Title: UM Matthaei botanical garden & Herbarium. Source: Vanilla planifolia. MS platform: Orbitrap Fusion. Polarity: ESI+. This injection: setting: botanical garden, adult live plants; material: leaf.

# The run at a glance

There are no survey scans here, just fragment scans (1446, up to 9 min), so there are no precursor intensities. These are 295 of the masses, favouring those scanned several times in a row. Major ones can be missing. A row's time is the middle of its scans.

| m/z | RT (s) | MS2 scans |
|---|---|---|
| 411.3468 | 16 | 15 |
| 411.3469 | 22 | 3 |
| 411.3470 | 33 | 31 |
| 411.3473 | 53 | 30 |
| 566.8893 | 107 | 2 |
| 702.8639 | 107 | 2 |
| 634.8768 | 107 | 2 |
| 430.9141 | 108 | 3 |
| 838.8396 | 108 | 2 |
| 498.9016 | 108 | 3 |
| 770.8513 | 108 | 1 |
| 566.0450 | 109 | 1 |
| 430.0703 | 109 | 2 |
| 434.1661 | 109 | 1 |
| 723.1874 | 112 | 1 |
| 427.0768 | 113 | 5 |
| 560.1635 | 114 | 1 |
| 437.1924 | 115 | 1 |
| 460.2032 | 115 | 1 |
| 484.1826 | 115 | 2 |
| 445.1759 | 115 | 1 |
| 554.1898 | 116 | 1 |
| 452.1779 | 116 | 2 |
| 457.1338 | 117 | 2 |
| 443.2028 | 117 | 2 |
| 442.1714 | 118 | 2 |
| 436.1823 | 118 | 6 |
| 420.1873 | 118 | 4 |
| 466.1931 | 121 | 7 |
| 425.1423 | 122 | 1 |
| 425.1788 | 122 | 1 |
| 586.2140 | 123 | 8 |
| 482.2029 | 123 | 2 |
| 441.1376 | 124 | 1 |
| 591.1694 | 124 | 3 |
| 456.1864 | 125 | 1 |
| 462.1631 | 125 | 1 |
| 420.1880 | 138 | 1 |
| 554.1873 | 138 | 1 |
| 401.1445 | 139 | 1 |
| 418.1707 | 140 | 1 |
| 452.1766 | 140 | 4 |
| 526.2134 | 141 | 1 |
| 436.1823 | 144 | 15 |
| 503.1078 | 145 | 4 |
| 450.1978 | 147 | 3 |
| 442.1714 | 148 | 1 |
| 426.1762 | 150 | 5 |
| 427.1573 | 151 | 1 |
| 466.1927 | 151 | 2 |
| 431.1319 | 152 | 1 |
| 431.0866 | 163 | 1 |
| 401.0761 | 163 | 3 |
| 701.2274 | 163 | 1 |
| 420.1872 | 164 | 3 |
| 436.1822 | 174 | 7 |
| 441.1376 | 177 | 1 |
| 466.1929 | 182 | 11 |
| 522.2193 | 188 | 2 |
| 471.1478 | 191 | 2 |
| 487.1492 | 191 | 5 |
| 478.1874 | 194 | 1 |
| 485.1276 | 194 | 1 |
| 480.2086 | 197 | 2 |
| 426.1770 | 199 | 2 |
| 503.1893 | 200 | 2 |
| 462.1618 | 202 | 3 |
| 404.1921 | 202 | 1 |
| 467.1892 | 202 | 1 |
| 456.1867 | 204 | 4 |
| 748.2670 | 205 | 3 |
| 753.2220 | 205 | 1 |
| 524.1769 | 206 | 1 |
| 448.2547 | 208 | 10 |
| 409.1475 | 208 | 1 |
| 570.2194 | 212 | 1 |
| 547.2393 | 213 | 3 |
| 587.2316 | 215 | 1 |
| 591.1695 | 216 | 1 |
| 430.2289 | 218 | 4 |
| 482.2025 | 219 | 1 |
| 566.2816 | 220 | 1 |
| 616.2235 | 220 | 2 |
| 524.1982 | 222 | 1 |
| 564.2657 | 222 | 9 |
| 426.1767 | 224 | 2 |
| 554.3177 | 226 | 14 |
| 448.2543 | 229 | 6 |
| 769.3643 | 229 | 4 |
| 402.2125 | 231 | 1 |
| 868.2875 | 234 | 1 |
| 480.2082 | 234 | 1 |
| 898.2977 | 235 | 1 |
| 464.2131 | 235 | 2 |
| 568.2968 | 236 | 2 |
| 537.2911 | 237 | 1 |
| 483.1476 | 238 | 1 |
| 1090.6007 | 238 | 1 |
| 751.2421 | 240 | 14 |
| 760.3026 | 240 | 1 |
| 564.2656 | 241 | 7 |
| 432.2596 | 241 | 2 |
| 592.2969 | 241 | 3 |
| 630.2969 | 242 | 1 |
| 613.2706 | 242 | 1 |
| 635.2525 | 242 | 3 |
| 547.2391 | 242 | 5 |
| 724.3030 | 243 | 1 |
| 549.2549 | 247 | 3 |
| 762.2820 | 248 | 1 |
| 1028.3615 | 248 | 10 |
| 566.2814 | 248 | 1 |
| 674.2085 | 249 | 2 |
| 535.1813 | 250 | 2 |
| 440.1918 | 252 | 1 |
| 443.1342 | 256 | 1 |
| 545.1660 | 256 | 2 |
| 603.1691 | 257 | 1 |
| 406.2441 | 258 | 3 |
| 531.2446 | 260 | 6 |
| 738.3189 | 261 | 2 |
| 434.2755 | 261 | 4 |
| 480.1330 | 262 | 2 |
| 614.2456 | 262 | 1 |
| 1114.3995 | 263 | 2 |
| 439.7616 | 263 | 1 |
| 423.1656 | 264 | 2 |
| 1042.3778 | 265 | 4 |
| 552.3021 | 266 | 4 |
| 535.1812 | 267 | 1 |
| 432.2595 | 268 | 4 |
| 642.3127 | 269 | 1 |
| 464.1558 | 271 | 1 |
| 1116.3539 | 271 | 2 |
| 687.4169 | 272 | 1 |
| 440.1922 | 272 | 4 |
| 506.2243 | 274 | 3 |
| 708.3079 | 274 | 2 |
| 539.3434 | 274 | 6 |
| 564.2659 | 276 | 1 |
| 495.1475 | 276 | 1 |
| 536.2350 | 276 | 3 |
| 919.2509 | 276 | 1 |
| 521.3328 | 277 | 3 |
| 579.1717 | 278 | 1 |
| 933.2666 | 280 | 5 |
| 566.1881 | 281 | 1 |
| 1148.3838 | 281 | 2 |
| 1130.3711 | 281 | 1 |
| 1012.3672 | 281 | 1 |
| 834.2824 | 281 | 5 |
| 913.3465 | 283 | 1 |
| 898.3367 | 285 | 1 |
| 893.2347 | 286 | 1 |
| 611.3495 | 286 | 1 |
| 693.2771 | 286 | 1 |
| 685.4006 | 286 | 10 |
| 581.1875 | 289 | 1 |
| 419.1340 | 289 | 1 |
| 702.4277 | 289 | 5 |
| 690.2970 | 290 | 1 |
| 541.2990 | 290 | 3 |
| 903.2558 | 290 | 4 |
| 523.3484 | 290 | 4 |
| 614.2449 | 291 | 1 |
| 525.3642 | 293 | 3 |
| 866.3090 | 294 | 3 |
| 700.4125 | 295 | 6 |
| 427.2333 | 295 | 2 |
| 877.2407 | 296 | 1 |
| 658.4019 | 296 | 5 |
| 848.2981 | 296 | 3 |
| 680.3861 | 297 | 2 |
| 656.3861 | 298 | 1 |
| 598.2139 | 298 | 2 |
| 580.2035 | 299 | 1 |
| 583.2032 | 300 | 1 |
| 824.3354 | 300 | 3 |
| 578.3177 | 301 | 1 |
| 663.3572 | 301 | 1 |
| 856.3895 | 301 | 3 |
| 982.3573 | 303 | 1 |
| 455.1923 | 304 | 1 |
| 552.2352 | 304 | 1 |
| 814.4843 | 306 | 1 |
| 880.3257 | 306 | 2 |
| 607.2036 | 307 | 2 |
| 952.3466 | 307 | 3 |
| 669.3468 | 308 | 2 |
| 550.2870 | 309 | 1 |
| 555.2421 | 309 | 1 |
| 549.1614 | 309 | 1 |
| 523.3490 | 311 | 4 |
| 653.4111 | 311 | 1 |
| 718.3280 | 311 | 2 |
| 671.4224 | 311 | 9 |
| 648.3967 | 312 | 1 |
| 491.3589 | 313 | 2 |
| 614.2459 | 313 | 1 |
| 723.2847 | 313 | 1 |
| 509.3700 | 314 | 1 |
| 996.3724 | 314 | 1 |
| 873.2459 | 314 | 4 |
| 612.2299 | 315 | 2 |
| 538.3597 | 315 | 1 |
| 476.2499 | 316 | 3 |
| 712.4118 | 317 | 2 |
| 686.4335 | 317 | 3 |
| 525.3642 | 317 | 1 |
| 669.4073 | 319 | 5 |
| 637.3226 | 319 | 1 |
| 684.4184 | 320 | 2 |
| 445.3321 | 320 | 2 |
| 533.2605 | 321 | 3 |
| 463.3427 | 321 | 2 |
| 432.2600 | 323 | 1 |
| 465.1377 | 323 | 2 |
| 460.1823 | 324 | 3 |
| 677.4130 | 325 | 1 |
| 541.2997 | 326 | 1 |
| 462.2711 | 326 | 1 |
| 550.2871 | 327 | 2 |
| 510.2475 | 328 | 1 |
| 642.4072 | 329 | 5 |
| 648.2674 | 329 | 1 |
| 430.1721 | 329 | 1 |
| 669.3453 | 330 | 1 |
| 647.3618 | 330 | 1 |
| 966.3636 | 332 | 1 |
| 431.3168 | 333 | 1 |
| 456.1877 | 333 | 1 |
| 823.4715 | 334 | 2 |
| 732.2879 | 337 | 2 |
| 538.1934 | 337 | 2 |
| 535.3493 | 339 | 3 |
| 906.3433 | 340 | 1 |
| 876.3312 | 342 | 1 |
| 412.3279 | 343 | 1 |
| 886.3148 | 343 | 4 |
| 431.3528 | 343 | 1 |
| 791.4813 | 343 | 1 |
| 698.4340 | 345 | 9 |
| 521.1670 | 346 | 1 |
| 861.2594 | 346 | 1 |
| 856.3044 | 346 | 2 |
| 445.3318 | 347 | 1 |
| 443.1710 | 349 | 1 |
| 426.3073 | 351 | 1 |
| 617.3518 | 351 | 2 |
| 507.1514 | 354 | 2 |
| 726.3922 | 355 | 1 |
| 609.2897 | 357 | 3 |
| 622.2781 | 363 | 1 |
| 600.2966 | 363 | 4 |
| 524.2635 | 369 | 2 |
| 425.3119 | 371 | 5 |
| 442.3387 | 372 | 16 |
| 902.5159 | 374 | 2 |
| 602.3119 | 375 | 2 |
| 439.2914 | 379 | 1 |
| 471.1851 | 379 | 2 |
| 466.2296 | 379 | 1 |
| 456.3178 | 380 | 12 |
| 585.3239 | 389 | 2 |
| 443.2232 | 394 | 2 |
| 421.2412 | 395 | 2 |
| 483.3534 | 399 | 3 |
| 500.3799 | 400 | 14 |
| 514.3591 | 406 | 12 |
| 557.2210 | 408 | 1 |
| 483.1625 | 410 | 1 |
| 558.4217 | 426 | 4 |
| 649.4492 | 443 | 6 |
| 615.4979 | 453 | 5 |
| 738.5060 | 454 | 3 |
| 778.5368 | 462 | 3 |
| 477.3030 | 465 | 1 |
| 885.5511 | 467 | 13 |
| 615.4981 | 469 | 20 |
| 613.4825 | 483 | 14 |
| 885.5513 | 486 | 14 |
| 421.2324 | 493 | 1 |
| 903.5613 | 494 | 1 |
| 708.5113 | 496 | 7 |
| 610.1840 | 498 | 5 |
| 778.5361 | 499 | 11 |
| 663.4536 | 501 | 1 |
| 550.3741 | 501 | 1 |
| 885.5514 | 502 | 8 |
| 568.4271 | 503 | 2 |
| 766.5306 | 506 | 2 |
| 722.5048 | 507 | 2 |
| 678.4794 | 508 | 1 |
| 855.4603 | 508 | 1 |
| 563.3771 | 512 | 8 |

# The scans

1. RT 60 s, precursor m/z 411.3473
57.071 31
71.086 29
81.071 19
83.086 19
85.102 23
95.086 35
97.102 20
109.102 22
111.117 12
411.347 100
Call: Ion C25H47O4+, likely [M+H-H2O]+ of C25H48O5; structure open. (p = 0.93). Likely class: Glycerolipids.
Peak formulas, by exact mass:
  411.347: C25H47O4+ precursor
  111.117: C8H15+
  109.102: C8H13+
  97.102: C7H13+
  95.086: C7H11+
  85.102: C6H13+
  83.086: C6H11+
  81.071: C6H9+
  71.086: C5H11+
  57.071: C4H9+

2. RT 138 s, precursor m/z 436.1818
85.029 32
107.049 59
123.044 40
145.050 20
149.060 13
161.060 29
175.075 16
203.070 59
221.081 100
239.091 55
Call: Ion C18H30NO11+, likely [M+NH4]+ of C18H26O11; structure open. (p = 0.99).
Structure candidates for C18H26O11 [M+NH4]+, most likely first:
  OCC1OC(OC2C(O)C(CO)OC(c3ccc(O)cc3)C2O)C(O)C(O)C1O: 0.16
  OCC1OC(OC2C(O)C(CO)OC(c3cccc(O)c3)C2O)C(O)C(O)C1O: 0.06
  not listed: 0.78
Peak formulas, by exact mass:
  239.091: C12H15O5+
  221.081: C12H13O4+
  203.070: C12H11O3+
  175.075: C11H11O2+
  161.060: C10H9O2+
  149.060: C9H9O2+
  145.050: C6H9O4+
  123.044: C7H7O2+
  107.049: C7H7O+
  85.029: C4H5O2+

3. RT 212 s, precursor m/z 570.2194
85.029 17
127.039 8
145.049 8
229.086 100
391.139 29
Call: [M+NH4]+ of C26H32O13; a weak lead is OCC1OC(OCC2OC(Oc3cc(O)cc(C=Cc4ccc(O)cc4)c3)C(O)C(O)C2O)C(O)C(O)C1O or something close to it. (p = 0.51). Likely class: Stilbenes.
Peak formulas, by exact mass:
  391.139: C20H23O8+
  229.086: C14H13O3+
  145.049: C6H9O4+
  127.039: C6H7O3+
  85.029: C4H5O2+

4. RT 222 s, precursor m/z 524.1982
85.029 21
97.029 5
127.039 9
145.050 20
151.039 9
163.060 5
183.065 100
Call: [M+NH4]+ of C21H30O14; a weak lead is COC(=O)c1ccc(OC2OC(CO)C(OC3OC(CO)C(O)C(O)C3O)C(O)C2O)c(OC)c1 or something close to it. (p = 0.52). Likely class: Tannins.
Structure candidates for C21H30O14 [M+NH4]+, most likely first:
  COC(=O)c1ccc(OC2OC(CO)C(OC3OC(CO)C(O)C(O)C3O)C(O)C2O)c(OC)c1: 0.19
  COC(=O)c1ccc(OC2OC(COC3OC(CO)C(O)C(O)C3O)C(O)C(O)C2O)c(OC)c1 (in silico): 0.05
  not listed: 0.76
Peak formulas, by exact mass:
  183.065: C9H11O4+
  163.060: C6H11O5+
  151.039: C8H7O3+
  145.050: C6H9O4+
  127.039: C6H7O3+
  97.029: C5H5O2+
  85.029: C4H5O2+

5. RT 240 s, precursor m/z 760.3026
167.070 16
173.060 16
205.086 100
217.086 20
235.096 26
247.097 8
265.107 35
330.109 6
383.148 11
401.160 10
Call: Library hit: Eleutheroside E; C34H46O18; [M+NH4]+; COc1cc(C2OCC3C(c4cc(OC)c(OC5OC(CO)C(O)C(O)C5O)c(OC)c4)OCC23)cc(OC)c1OC1OC(CO)C(O)C(O)C1O. Isomers are not excluded. Compound class: Lignan glycosides.
Peak formulas, by exact mass:
  401.160: C22H25O7+
  383.148: C22H23O6+
  265.107: C14H17O5+
  247.097: C14H15O4+
  235.096: C13H15O4+
  217.086: C13H13O3+
  205.086: C12H13O3+
  173.060: C11H9O2+
  167.070: C9H11O3+

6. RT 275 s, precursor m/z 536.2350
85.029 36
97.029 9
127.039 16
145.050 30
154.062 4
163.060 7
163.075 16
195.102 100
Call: [M+NH4]+ of C23H34O13; a weak lead is C=CCc1cc(OC)c(OC2OC(COC3OC(CO)C(O)C(O)C3O)C(O)C(O)C2O)c(OC)c1 or something close to it. (p = 0.52).
Structure candidates for C23H34O13 [M+NH4]+, most likely first:
  C=CCc1cc(OC)c(OC2OC(COC3OC(CO)C(O)C(O)C3O)C(O)C(O)C2O)c(OC)c1: 0.23
  not listed: 0.77
Peak formulas, by exact mass:
  195.102: C11H15O3+
  163.075: C10H11O2+
  163.060: C6H11O5+
  145.050: C6H9O4+
  127.039: C6H7O3+
  97.029: C5H5O2+
  85.029: C4H5O2+

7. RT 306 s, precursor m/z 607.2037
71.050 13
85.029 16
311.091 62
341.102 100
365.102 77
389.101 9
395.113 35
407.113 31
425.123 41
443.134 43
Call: Putatively embinin (C29H34O14, [M+H]+): C1(O)C(CO)OC(c2c(OC)cc3oc(-c4ccc(OC)cc4)cc(=O)c3c2O)C(OC2OC(C)C(O)C(O)C2O)C1O No standard was run, so an isomer is possible. Compound class: Flavonoids.
Peak formulas, by exact mass:
  443.134: C23H23O9+
  425.123: C23H21O8+
  395.113: C22H19O7+
  365.102: C21H17O6+
  341.102: C19H17O6+
  311.091: C18H15O5+
  85.029: C4H5O2+
  71.050: C4H7O+

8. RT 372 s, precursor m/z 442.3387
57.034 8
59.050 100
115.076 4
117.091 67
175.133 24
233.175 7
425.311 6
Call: [M+NH4]+ of C21H44O8, probably PPG (7), CC(O)COC(C)COC(C)COC(C)COC(C)COC(C)COC(C)CO. (p = 0.86). Likely class: Organooxygen compounds.
Structure candidates for C21H44O8 [M+NH4]+, most likely first:
  PPG (7), CC(O)COC(C)COC(C)COC(C)COC(C)COC(C)COC(C)CO: 0.86
  CC(O)COCC(C)OCC(C)OCC(C)OCC(C)OCC(C)OCC(C)O: 0.03
  not listed: 0.11
Peak formulas, by exact mass:
  425.311: C21H45O8+ (loss of NH3)
  233.175: C12H25O4+
  175.133: C9H19O3+
  117.091: C6H13O2+
  115.076: C6H11O2+
  59.050: C3H7O+
  57.034: C3H5O+

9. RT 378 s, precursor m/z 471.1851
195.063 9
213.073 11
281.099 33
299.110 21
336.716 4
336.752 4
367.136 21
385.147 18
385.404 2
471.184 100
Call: [M+Na]+ of C20H32O11, probably CC(O)CC(=O)OC(C)CC(=O)OC(C)CC(=O)OC(C)CC(=O)OC(C)CC(=O)O. (p = 0.78). Likely class: Carboxylic acids and derivatives.
Structure candidates for C20H32O11 [M+Na]+, most likely first:
  CC(O)CC(=O)OC(C)CC(=O)OC(C)CC(=O)OC(C)CC(=O)OC(C)CC(=O)O: 0.78
  not listed: 0.22
Peak formulas, by exact mass:
  471.184: C20H32NaO11+ precursor
  385.147: C16H26NaO9+ (loss of C4H6O2)
  367.136: C16H24NaO8+
  299.110: C12H20NaO7+
  281.099: C12H18NaO6+
  213.073: C8H14NaO5+
  195.063: C8H12NaO4+

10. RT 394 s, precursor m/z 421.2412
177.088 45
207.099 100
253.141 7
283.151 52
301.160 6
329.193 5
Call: [M+H]+ of C16H32N6O7, probably COCOCN(COC)c1nc(N(COC)COC)nc(N(COC)COC)n1. (p = 0.75). Likely class: Organonitrogen compounds.
Structure candidates for C16H32N6O7 [M+H]+, most likely first:
  COCOCN(COC)c1nc(N(COC)COC)nc(N(COC)COC)n1: 0.75
  not listed: 0.25
Peak formulas, by exact mass:
  329.193: C13H25N6O4+ (loss of C3H8O3)
  283.151: C10H23N2O7+
  253.141: C9H21N2O6+
  207.099: C8H11N6O+
  177.088: C7H9N6+

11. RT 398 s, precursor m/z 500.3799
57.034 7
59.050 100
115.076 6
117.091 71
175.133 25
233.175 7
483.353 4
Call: [M+NH4]+ of C24H50O9, probably PPG (8), CC(O)COC(C)COC(C)COC(C)COC(C)COC(C)COC(C)COC(C)CO. (p = 0.72). Likely class: Organooxygen compounds.
Structure candidates for C24H50O9 [M+NH4]+, most likely first:
  PPG (8), CC(O)COC(C)COC(C)COC(C)COC(C)COC(C)COC(C)COC(C)CO: 0.72
  CC(O)COC(C)COC(C)COC(C)COCC(C)OCC(C)OCC(C)OCC(C)O: 0.06
  not listed: 0.22
Peak formulas, by exact mass:
  483.353: C24H51O9+ (loss of NH3)
  233.175: C12H25O4+
  175.133: C9H19O3+
  117.091: C6H13O2+
  115.076: C6H11O2+
  59.050: C3H7O+
  57.034: C3H5O+

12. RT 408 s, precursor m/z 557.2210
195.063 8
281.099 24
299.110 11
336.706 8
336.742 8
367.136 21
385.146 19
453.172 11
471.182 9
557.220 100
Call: [M+Na]+ of C24H38O13, probably CC(O)CC(=O)OC(C)CC(=O)OC(C)CC(=O)OC(C)CC(=O)OC(C)CC(=O)OC(C)CC(=O)O. (p = 0.78). Likely class: Carboxylic acids and derivatives.
Structure candidates for C24H38O13 [M+Na]+, most likely first:
  CC(O)CC(=O)OC(C)CC(=O)OC(C)CC(=O)OC(C)CC(=O)OC(C)CC(=O)OC(C)CC(=O)O: 0.78
  not listed: 0.22
Peak formulas, by exact mass:
  557.220: C24H38NaO13+ precursor
  453.172: C20H30NaO10+
  385.146: C16H26NaO9+
  367.136: C16H24NaO8+
  299.110: C12H20NaO7+
  281.099: C12H18NaO6+
  195.063: C8H12NaO4+

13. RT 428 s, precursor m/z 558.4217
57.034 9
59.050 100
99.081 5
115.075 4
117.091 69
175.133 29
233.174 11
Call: C27H56O10, seen as [M+NH4]+; assigned to PPG (9), CC(O)COC(C)COC(C)COC(C)COC(C)COC(C)COC(C)COC(C)COC(C)CO. (p = 0.97). Likely class: Organooxygen compounds.
Structure candidates for C27H56O10 [M+NH4]+, most likely first:
  PPG (9), CC(O)COC(C)COC(C)COC(C)COC(C)COC(C)COC(C)COC(C)COC(C)CO: 0.97
  not listed: 0.03
Peak formulas, by exact mass:
  233.174: C12H25O4+
  175.133: C9H19O3+
  117.091: C6H13O2+
  115.075: C6H11O2+
  99.081: C6H11O+
  59.050: C3H7O+
  57.034: C3H5O+

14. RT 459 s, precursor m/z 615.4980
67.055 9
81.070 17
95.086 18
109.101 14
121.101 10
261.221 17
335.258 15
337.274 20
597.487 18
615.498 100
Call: Ion C39H67O5+, likely [M+H]+ of C39H66O5; structure open. (p = 0.96).
Peak formulas, by exact mass:
  615.498: C39H67O5+ precursor
  597.487: C39H65O4+ (loss of H2O)
  337.274: C21H37O3+
  335.258: C21H35O3+
  261.221: C18H29O+
  121.101: C9H13+
  109.101: C8H13+
  95.086: C7H11+
  81.070: C6H9+
  67.055: C5H7+

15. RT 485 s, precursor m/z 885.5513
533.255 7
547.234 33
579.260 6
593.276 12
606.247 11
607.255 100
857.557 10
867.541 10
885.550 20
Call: [M+H]+ of C55H72N4O6; a weak lead is Pheophytin-b, C=Cc1c(C)c2cc3nc(c4c5[nH]c(cc6nc(cc1[nH]2)C(C=O)=C6CC)c(C)c5C(=O)C4C(=O)OC)C(CCC(=O)OCC=C(C)CCCC(C)CCCC(C)CCCC(C)C)C3C or something close to it. (p = 0.61). Likely class: Tetrapyrroles and derivatives. A better scan would help confirm this.
Peak formulas, by exact mass:
  885.550: C55H73N4O6+ precursor
  867.541: C55H71N4O5+ (loss of H2O)
  857.557: C54H73N4O5+ (loss of CO)
  607.255: C35H35N4O6+
  606.247: C35H34N4O6+•
  593.276: C35H37N4O5+
  579.260: C34H35N4O5+
  547.234: C33H31N4O4+
  533.255: C33H33N4O3+

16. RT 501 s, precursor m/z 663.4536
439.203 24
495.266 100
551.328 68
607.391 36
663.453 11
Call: [M+H]+, C42H63O4P, CC(C)(C)c1ccc(OP(=O)(Oc2ccc(C(C)(C)C)cc2C(C)(C)C)Oc2ccc(C(C)(C)C)cc2C(C)(C)C)c(C(C)(C)C)c1, Tris(2,4-di-tert-butylphenyl)phosphate [level 2] A positional isomer or stereoisomer could give the same spectrum. Compound class: Organic acids and derivatives > Organic phosphoric acids and derivatives.
Peak formulas, by exact mass:
  663.453: C42H64O4P+ precursor
  607.391: C38H56O4P+ (loss of C4H8)
  551.328: C34H48O4P+
  495.266: C30H40O4P+
  439.203: C26H32O4P+

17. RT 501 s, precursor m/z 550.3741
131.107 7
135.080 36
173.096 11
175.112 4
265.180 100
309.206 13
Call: [M+NH4]+ of C31H48O7; best candidate, uncertain: CCCCOCCOCC(O)COc1ccc(C(C)(C)c2ccc(OCC(O)COCCCC)cc2)cc1. (p = 0.65). Likely class: Benzene and substituted derivatives.
Structure candidates for C31H48O7 [M+NH4]+, most likely first:
  CCCCOCCOCC(O)COc1ccc(C(C)(C)c2ccc(OCC(O)COCCCC)cc2)cc1: 0.65
  CC(C)COCCOCC(O)COc1ccc(C(C)(C)c2ccc(OCC(O)COCC(C)C)cc2)cc1 (in silico): 0.03
  not listed: 0.32
Peak formulas, by exact mass:
  309.206: C18H29O4+
  265.180: C16H25O3+
  175.112: C12H15O+
  173.096: C12H13O+
  135.080: C9H11O+
  131.107: C7H15O2+

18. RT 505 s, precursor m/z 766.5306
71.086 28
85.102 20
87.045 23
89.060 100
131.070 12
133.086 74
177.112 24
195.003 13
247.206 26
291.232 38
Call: [M+NH4]+ of C39H72O13; a weak lead is CCCCCCCCCc1ccc(OCCOCCOCCOCCOCCOCCOCCOCCOCCOCCOCCOCCO)cc1 or something close to it. (p = 0.52).
Structure candidates for C39H72O13 [M+NH4]+, most likely first:
  CCCCCCCCCc1ccc(OCCOCCOCCOCCOCCOCCOCCOCCOCCOCCOCCOCCO)cc1: 0.33
  CCCCCCC(C)(C)c1ccc(OCCOCCOCCOCCOCCOCCOCCOCCOCCOCCOCCOCCO)cc1: 0.04
  not listed: 0.63
Peak formulas, by exact mass:
  291.232: C19H31O2+
  247.206: C17H27O+
  177.112: C8H17O4+
  133.086: C6H13O3+
  131.070: C6H11O3+
  89.060: C4H9O2+
  87.045: C4H7O2+
  85.102: C6H13+
  71.086: C5H11+

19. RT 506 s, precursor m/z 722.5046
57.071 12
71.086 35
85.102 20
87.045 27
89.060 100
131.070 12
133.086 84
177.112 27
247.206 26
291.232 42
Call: [M+NH4]+ of C37H68O12; a weak lead is CCCCCCCCCc1ccc(OCCOCCOCCOCCOCCOCCOCCOCCOCCOCCOCCO)cc1 or something close to it. (p = 0.52).
Structure candidates for C37H68O12 [M+NH4]+, most likely first:
  CCCCCCCCCc1ccc(OCCOCCOCCOCCOCCOCCOCCOCCOCCOCCOCCO)cc1: 0.37
  CCCCCCC(C)(C)c1ccc(OCCOCCOCCOCCOCCOCCOCCOCCOCCOCCOCCO)cc1: 0.11
  CCC(C)CCC(CC)c1ccc(OCCOCCOCCOCCOCCOCCOCCOCCOCCOCCOCCO)cc1: 0.06
  not listed: 0.46
Peak formulas, by exact mass:
  291.232: C19H31O2+
  247.206: C17H27O+
  177.112: C8H17O4+
  133.086: C6H13O3+
  131.070: C6H11O3+
  89.060: C4H9O2+
  87.045: C4H7O2+
  85.102: C6H13+
  71.086: C5H11+
  57.071: C4H9+

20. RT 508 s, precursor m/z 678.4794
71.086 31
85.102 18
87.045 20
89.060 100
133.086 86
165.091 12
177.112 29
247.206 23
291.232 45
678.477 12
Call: [M+NH4]+ of C35H64O11; a weak lead is CCCCCCCCCc1ccc(OCCOCCOCCOCCOCCOCCOCCOCCOCCOCCO)cc1 or something close to it. (p = 0.52). Likely class: Phenol ethers.
Structure candidates for C35H64O11 [M+NH4]+, most likely first:
  CCCCCCCCCc1ccc(OCCOCCOCCOCCOCCOCCOCCOCCOCCOCCO)cc1: 0.18
  CCCCCCC(C)(C)c1ccc(OCCOCCOCCOCCOCCOCCOCCOCCOCCOCCO)cc1: 0.14
  CC(C)CC(C)CC(C)c1ccc(OCCOCCOCCOCCOCCOCCOCCOCCOCCOCCO)cc1: 0.06
  not listed: 0.62
Peak formulas, by exact mass:
  678.477: C35H68NO11+ precursor
  291.232: C19H31O2+
  247.206: C17H27O+
  177.112: C8H17O4+
  165.091: C10H13O2+
  133.086: C6H13O3+
  89.060: C4H9O2+
  87.045: C4H7O2+
  85.102: C6H13+
  71.086: C5H11+

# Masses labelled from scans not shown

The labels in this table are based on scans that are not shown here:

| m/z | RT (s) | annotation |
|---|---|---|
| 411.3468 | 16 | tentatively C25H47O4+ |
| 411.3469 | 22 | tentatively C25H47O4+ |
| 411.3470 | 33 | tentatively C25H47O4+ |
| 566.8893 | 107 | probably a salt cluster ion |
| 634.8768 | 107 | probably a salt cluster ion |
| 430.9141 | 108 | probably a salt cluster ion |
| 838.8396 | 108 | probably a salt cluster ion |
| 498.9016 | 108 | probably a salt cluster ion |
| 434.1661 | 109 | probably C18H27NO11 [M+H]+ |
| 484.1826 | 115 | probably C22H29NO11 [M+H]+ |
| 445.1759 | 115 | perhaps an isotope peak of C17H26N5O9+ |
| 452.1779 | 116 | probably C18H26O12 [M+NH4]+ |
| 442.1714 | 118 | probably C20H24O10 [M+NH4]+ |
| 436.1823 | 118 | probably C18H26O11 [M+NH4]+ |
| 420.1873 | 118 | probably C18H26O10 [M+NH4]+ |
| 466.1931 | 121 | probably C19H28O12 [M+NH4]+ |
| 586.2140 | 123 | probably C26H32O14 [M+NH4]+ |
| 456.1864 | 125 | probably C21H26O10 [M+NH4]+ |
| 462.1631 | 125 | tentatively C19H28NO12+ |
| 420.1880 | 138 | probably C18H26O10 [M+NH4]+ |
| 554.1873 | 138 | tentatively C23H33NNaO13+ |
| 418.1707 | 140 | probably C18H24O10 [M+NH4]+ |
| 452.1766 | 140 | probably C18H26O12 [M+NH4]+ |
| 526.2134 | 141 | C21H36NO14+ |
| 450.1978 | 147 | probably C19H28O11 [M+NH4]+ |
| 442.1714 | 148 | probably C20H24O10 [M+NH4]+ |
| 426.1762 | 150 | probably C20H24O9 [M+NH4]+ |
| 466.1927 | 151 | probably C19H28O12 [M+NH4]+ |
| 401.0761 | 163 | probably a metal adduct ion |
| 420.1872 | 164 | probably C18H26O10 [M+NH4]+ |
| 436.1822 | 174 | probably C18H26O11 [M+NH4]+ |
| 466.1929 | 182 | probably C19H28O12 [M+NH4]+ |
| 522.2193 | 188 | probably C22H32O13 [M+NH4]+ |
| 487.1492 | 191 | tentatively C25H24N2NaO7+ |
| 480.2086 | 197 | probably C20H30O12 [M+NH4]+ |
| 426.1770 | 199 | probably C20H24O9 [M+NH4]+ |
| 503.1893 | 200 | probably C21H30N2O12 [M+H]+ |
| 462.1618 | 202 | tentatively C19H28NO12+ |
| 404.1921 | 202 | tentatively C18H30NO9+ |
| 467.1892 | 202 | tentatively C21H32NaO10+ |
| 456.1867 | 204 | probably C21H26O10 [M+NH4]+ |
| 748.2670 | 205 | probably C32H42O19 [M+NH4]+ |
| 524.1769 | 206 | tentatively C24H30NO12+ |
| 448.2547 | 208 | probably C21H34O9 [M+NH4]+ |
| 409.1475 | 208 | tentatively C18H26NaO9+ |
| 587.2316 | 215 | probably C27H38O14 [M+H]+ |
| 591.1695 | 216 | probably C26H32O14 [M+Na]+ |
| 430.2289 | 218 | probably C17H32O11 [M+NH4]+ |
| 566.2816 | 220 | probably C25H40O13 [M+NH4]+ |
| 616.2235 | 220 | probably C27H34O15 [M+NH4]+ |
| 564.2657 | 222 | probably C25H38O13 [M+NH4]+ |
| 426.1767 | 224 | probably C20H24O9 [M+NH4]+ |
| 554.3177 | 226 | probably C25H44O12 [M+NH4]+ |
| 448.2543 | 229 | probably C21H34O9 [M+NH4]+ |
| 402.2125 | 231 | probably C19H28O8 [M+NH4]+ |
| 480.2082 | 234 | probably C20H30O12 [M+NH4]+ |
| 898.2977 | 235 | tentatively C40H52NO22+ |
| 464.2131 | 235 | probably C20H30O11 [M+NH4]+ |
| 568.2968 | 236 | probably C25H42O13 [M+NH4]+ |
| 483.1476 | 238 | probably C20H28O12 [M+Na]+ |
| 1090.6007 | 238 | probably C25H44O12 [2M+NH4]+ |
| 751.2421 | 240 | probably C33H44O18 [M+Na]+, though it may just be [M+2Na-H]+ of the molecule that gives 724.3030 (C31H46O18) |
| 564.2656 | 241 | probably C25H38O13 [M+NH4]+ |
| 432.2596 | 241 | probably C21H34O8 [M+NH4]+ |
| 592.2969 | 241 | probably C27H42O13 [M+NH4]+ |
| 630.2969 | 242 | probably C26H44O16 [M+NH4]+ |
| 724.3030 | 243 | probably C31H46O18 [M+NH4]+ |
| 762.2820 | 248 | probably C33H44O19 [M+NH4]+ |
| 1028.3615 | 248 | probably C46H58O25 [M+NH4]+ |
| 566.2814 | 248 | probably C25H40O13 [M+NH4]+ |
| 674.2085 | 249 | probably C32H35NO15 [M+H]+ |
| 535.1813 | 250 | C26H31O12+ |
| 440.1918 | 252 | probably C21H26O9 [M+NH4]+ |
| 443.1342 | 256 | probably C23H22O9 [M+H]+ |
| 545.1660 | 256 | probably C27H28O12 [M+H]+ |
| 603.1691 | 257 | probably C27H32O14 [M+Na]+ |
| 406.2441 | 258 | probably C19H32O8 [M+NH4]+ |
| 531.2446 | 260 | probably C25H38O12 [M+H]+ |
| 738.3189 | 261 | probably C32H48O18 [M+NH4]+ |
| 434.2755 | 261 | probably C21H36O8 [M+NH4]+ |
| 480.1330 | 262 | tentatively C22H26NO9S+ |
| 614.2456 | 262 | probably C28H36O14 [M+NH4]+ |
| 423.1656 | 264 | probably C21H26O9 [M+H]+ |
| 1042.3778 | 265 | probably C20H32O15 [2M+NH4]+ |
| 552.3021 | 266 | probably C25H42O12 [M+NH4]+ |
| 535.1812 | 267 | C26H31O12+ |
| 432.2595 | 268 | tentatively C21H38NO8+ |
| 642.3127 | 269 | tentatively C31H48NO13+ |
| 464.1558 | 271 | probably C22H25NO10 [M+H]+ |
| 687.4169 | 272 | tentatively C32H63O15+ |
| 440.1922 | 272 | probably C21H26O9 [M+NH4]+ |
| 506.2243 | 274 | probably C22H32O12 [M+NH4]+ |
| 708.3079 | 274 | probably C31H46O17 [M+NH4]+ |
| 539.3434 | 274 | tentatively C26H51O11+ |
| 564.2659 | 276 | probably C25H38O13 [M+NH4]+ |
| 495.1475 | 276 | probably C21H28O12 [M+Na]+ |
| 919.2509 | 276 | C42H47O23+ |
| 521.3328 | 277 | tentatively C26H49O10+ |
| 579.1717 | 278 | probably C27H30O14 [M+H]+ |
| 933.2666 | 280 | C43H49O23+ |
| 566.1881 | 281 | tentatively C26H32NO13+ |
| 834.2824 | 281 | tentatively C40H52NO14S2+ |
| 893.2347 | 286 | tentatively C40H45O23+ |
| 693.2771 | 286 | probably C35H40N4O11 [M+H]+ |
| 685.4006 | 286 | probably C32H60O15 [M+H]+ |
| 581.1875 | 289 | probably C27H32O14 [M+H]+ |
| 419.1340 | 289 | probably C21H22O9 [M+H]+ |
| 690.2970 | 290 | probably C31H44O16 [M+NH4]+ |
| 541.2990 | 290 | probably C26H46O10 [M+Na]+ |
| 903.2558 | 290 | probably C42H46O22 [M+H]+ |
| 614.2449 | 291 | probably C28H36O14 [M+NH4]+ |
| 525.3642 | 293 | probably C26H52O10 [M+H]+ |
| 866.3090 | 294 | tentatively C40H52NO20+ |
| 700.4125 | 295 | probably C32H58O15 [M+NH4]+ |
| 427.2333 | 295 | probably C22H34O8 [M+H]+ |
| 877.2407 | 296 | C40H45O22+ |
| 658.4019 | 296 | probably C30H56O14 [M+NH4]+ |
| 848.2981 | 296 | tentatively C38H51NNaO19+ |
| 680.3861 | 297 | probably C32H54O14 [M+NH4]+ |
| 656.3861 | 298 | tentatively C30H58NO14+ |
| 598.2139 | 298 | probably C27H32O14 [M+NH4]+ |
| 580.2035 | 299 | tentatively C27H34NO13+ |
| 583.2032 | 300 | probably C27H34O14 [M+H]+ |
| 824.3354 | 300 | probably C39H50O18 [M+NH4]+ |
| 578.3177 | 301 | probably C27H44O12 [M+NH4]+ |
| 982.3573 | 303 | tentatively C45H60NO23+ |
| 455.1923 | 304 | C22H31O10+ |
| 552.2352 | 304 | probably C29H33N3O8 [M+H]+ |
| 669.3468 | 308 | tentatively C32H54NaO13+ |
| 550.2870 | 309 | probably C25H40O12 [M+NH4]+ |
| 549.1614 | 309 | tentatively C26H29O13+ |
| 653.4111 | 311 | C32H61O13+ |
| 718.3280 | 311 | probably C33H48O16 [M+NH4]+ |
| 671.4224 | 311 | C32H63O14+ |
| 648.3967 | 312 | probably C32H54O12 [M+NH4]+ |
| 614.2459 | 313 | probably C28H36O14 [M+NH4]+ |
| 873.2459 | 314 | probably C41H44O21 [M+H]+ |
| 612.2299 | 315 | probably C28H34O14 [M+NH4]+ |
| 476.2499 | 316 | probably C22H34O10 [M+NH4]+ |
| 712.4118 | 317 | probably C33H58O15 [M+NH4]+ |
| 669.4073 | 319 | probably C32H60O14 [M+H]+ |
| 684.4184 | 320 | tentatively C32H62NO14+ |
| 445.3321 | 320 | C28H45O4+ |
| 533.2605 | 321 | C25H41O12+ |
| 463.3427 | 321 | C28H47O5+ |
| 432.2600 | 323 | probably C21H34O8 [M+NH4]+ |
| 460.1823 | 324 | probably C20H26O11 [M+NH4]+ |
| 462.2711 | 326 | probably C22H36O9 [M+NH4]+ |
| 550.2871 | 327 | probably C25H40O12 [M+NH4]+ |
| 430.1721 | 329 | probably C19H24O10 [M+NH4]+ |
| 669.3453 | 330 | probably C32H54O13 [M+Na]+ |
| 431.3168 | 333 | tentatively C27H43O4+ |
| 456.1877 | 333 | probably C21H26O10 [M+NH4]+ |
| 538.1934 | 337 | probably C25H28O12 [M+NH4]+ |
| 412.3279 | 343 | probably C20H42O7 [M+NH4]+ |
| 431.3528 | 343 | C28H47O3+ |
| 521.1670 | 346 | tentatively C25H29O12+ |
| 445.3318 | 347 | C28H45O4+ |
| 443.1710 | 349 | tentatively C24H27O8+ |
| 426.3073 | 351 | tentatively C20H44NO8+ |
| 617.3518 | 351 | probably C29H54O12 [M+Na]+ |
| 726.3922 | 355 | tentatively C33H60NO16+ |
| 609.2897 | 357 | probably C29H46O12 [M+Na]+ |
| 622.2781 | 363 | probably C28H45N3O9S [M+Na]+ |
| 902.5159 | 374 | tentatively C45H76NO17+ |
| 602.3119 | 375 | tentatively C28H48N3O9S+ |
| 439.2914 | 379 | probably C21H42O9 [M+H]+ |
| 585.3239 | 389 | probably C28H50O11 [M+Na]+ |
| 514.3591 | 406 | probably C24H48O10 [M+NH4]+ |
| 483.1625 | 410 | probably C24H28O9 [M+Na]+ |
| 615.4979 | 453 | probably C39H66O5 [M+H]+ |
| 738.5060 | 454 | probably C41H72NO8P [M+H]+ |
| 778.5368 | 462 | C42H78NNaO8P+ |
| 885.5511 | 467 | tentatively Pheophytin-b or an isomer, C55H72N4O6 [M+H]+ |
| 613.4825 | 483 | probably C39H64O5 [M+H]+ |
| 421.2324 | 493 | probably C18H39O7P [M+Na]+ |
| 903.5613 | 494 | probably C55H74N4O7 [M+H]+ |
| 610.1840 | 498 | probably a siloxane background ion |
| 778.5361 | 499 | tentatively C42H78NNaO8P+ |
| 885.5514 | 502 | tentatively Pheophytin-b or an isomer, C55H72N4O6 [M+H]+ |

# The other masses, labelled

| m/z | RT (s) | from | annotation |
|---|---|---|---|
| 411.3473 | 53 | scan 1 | probably C25H48O5 [M+H-H2O]+ |
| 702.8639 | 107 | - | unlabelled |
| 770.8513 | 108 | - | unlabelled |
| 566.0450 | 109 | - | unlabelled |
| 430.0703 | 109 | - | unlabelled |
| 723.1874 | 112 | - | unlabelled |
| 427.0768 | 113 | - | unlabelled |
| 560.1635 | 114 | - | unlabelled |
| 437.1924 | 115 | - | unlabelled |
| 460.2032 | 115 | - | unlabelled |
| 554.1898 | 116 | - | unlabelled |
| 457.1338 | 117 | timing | probably [M+Na]+ of the molecule that gives 452.1779 (C18H26O12) |
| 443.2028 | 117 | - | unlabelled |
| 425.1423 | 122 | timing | probably [M+Na]+ of the molecule that gives 420.1873 (C18H26O10) |
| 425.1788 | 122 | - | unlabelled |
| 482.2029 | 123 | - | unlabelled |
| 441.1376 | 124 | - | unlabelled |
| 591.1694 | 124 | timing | probably [M+Na]+ of the molecule that gives 586.2140 (C26H32O14) |
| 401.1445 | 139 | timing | probably [M+H-H2O]+ of the molecule that gives 436.1823 (C18H26O11) |
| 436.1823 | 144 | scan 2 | probably C18H26O11 [M+NH4]+ |
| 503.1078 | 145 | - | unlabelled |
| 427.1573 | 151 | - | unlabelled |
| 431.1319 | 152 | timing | probably [M+Na]+ of the molecule that gives 426.1762 (C20H24O9) |
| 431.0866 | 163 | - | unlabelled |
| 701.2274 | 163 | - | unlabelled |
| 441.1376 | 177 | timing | probably [M+Na]+ of the molecule that gives 436.1822 (C18H26O11) |
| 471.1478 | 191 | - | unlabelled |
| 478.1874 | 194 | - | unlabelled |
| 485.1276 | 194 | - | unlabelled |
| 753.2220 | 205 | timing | probably [M+Na]+ of the molecule that gives 748.2670 (C32H42O19) |
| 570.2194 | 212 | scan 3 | tentatively OCC1OC(OCC2OC(Oc3cc(O)cc(C=Cc4ccc(O)cc4)c3)C(O)C(O)C2O)C(O)C(O)C1O or an isomer, C26H32O13 [M+NH4]+ |
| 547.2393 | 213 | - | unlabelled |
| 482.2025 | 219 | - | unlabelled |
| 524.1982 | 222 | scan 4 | tentatively COC(=O)c1ccc(OC2OC(CO)C(OC3OC(CO)C(O)C(O)C3O)C(O)C2O)c(OC)c1 or an isomer, C21H30O14 [M+NH4]+ |
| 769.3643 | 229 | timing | probably [2M+H]+ of the molecule that gives 402.2125 (C19H28O8) |
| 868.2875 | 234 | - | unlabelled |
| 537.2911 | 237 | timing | probably [M+H]+ of the molecule that gives 1090.6007 (C25H44O12) |
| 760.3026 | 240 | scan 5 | putatively Eleutheroside E or an isomer, C34H46O18 [M+NH4]+ |
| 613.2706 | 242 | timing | probably [M+H]+ of the molecule that gives 630.2969 (C26H44O16) |
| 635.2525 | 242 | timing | probably [M+Na]+ of the molecule that gives 630.2969 (C26H44O16) |
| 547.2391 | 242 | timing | probably [M+H]+ of the molecule that gives 564.2656 (C25H38O13) |
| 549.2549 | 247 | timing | probably [M+H]+ of the molecule that gives 566.2814 (C25H40O13) |
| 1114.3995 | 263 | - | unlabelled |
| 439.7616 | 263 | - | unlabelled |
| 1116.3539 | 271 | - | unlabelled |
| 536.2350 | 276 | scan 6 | tentatively C=CCc1cc(OC)c(OC2OC(COC3OC(CO)C(O)C(O)C3O)C(O)C(O)C2O)c(OC)c1 or an isomer, C23H34O13 [M+NH4]+ |
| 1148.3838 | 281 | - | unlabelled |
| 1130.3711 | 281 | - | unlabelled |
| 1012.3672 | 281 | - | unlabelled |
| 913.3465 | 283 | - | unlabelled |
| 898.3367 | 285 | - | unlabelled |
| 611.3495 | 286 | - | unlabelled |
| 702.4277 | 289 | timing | probably [M+NH4]+ of the molecule that gives 685.4006 (C32H60O15) |
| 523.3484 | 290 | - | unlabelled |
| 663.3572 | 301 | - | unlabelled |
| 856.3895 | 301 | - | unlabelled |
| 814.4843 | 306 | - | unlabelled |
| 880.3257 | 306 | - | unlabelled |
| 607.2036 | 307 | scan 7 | putatively embinin or an isomer, C29H34O14 [M+H]+ |
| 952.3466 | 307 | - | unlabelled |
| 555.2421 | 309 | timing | probably [M+Na]+ of the molecule that gives 550.2870 (C25H40O12) |
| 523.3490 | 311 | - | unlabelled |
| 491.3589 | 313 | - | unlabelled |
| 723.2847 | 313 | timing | probably [M+Na]+ of the molecule that gives 718.3280 (C33H48O16) |
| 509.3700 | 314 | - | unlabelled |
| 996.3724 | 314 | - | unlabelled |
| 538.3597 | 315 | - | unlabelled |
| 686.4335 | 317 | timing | probably [M+NH4]+ of the molecule that gives 669.4073 (C32H60O14) |
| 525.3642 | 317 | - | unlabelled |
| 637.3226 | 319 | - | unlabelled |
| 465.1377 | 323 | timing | probably [M+Na]+ of the molecule that gives 460.1823 (C20H26O11) |
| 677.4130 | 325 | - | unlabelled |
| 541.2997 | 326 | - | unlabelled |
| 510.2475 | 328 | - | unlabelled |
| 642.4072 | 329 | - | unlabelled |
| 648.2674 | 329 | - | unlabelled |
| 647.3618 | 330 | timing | probably [M+H]+ of the molecule that gives 669.3453 (C32H54O13) |
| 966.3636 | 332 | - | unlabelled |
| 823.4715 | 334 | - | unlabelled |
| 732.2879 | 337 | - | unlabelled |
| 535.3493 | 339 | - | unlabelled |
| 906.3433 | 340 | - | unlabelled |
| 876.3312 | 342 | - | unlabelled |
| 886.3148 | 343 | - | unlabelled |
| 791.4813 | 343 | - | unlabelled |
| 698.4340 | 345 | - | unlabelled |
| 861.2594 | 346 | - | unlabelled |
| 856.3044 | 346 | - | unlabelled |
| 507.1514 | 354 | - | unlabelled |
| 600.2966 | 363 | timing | probably [M+H]+ of the molecule that gives 622.2781 (C28H45N3O9S) |
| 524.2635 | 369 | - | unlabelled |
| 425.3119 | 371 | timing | probably [M+H]+ of the molecule that gives 442.3387 (likely PPG (7)), usually a lab contaminant |
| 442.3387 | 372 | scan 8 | likely PPG (7), C21H44O8 [M+NH4]+, usually a lab contaminant |
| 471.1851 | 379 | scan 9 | likely CC(O)CC(=O)OC(C)CC(=O)OC(C)CC(=O)OC(C)CC(=O)OC(C)CC(=O)O, C20H32O11 [M+Na]+ |
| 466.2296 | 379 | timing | probably [M+NH4]+ of the molecule that gives 471.1851 (C20H32O11) |
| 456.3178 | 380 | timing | probably [M+NH4]+ of the molecule that gives 439.2914 (C21H42O9) |
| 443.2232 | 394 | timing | probably [M+Na]+ of the molecule that gives 421.2412 (likely COCOCN(COC)c1nc(N(COC)COC)nc(N(COC)COC)n1), usually a lab contaminant |
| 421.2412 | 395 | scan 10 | likely COCOCN(COC)c1nc(N(COC)COC)nc(N(COC)COC)n1, C16H32N6O7 [M+H]+, usually a lab contaminant |
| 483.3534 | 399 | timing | probably [M+H]+ of the molecule that gives 500.3799 (likely PPG (8)), usually a lab contaminant |
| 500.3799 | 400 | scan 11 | likely PPG (8), C24H50O9 [M+NH4]+, usually a lab contaminant |
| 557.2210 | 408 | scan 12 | likely CC(O)CC(=O)OC(C)CC(=O)OC(C)CC(=O)OC(C)CC(=O)OC(C)CC(=O)OC(C)CC(=O)O, C24H38O13 [M+Na]+, usually a lab contaminant |
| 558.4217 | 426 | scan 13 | PPG (9), C27H56O10 [M+NH4]+, usually a lab contaminant |
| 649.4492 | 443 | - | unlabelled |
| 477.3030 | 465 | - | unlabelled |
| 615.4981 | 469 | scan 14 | probably C39H66O5 [M+H]+ |
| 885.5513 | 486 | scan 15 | tentatively Pheophytin-b or an isomer, C55H72N4O6 [M+H]+ |
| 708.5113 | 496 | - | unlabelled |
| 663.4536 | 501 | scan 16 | putatively Tris(2,4-di-tert-butylphenyl)phosphate, C42H63O4P [M+H]+, usually a lab contaminant |
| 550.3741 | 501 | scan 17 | tentatively CCCCOCCOCC(O)COc1ccc(C(C)(C)c2ccc(OCC(O)COCCCC)cc2)cc1, C31H48O7 [M+NH4]+, usually a lab contaminant |
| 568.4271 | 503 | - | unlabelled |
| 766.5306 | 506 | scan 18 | tentatively CCCCCCCCCc1ccc(OCCOCCOCCOCCOCCOCCOCCOCCOCCOCCOCCOCCO)cc1 or an isomer, C39H72O13 [M+NH4]+, usually a lab contaminant |
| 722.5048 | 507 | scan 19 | tentatively CCCCCCCCCc1ccc(OCCOCCOCCOCCOCCOCCOCCOCCOCCOCCOCCO)cc1 or an isomer, C37H68O12 [M+NH4]+, usually a lab contaminant |
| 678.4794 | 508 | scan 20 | tentatively CCCCCCCCCc1ccc(OCCOCCOCCOCCOCCOCCOCCOCCOCCOCCO)cc1 or an isomer, C35H64O11 [M+NH4]+, usually a lab contaminant |
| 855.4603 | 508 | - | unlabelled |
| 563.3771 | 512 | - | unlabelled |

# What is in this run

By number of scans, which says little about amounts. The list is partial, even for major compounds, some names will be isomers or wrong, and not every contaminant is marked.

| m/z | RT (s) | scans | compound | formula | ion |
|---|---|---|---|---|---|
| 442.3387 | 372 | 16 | likely PPG (7), usually a lab contaminant | C21H44O8 | [M+NH4]+ |
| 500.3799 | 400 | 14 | likely PPG (8), usually a lab contaminant | C24H50O9 | [M+NH4]+ |
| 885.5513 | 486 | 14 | tentatively Pheophytin-b or an isomer | C55H72N4O6 | [M+H]+ |
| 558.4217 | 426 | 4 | PPG (9), usually a lab contaminant | C27H56O10 | [M+NH4]+ |
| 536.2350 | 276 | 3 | tentatively C=CCc1cc(OC)c(OC2OC(COC3OC(CO)C(O)C(O)C3O)C(O)C(O)C2O)c(OC)c1 or an isomer | C23H34O13 | [M+NH4]+ |
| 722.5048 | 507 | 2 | tentatively CCCCCCCCCc1ccc(OCCOCCOCCOCCOCCOCCOCCOCCOCCOCCOCCO)cc1 or an isomer, usually a lab contaminant | C37H68O12 | [M+NH4]+ |
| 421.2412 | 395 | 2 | likely COCOCN(COC)c1nc(N(COC)COC)nc(N(COC)COC)n1, usually a lab contaminant | C16H32N6O7 | [M+H]+ |
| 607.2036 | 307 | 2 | putatively embinin or an isomer | C29H34O14 | [M+H]+ |
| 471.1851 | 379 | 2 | likely CC(O)CC(=O)OC(C)CC(=O)OC(C)CC(=O)OC(C)CC(=O)OC(C)CC(=O)O | C20H32O11 | [M+Na]+ |
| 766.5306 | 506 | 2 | tentatively CCCCCCCCCc1ccc(OCCOCCOCCOCCOCCOCCOCCOCCOCCOCCOCCOCCO)cc1 or an isomer, usually a lab contaminant | C39H72O13 | [M+NH4]+ |
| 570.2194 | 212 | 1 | tentatively OCC1OC(OCC2OC(Oc3cc(O)cc(C=Cc4ccc(O)cc4)c3)C(O)C(O)C2O)C(O)C(O)C1O or an isomer | C26H32O13 | [M+NH4]+ |
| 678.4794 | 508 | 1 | tentatively CCCCCCCCCc1ccc(OCCOCCOCCOCCOCCOCCOCCOCCOCCOCCO)cc1 or an isomer, usually a lab contaminant | C35H64O11 | [M+NH4]+ |
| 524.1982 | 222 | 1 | tentatively COC(=O)c1ccc(OC2OC(CO)C(OC3OC(CO)C(O)C(O)C3O)C(O)C2O)c(OC)c1 or an isomer | C21H30O14 | [M+NH4]+ |
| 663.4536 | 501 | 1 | putatively Tris(2,4-di-tert-butylphenyl)phosphate, usually a lab contaminant | C42H63O4P | [M+H]+ |
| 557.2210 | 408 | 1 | likely CC(O)CC(=O)OC(C)CC(=O)OC(C)CC(=O)OC(C)CC(=O)OC(C)CC(=O)OC(C)CC(=O)O, usually a lab contaminant | C24H38O13 | [M+Na]+ |
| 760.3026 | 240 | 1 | putatively Eleutheroside E or an isomer | C34H46O18 | [M+NH4]+ |
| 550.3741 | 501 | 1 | tentatively CCCCOCCOCC(O)COc1ccc(C(C)(C)c2ccc(OCC(O)COCCCC)cc2)cc1, usually a lab contaminant | C31H48O7 | [M+NH4]+ |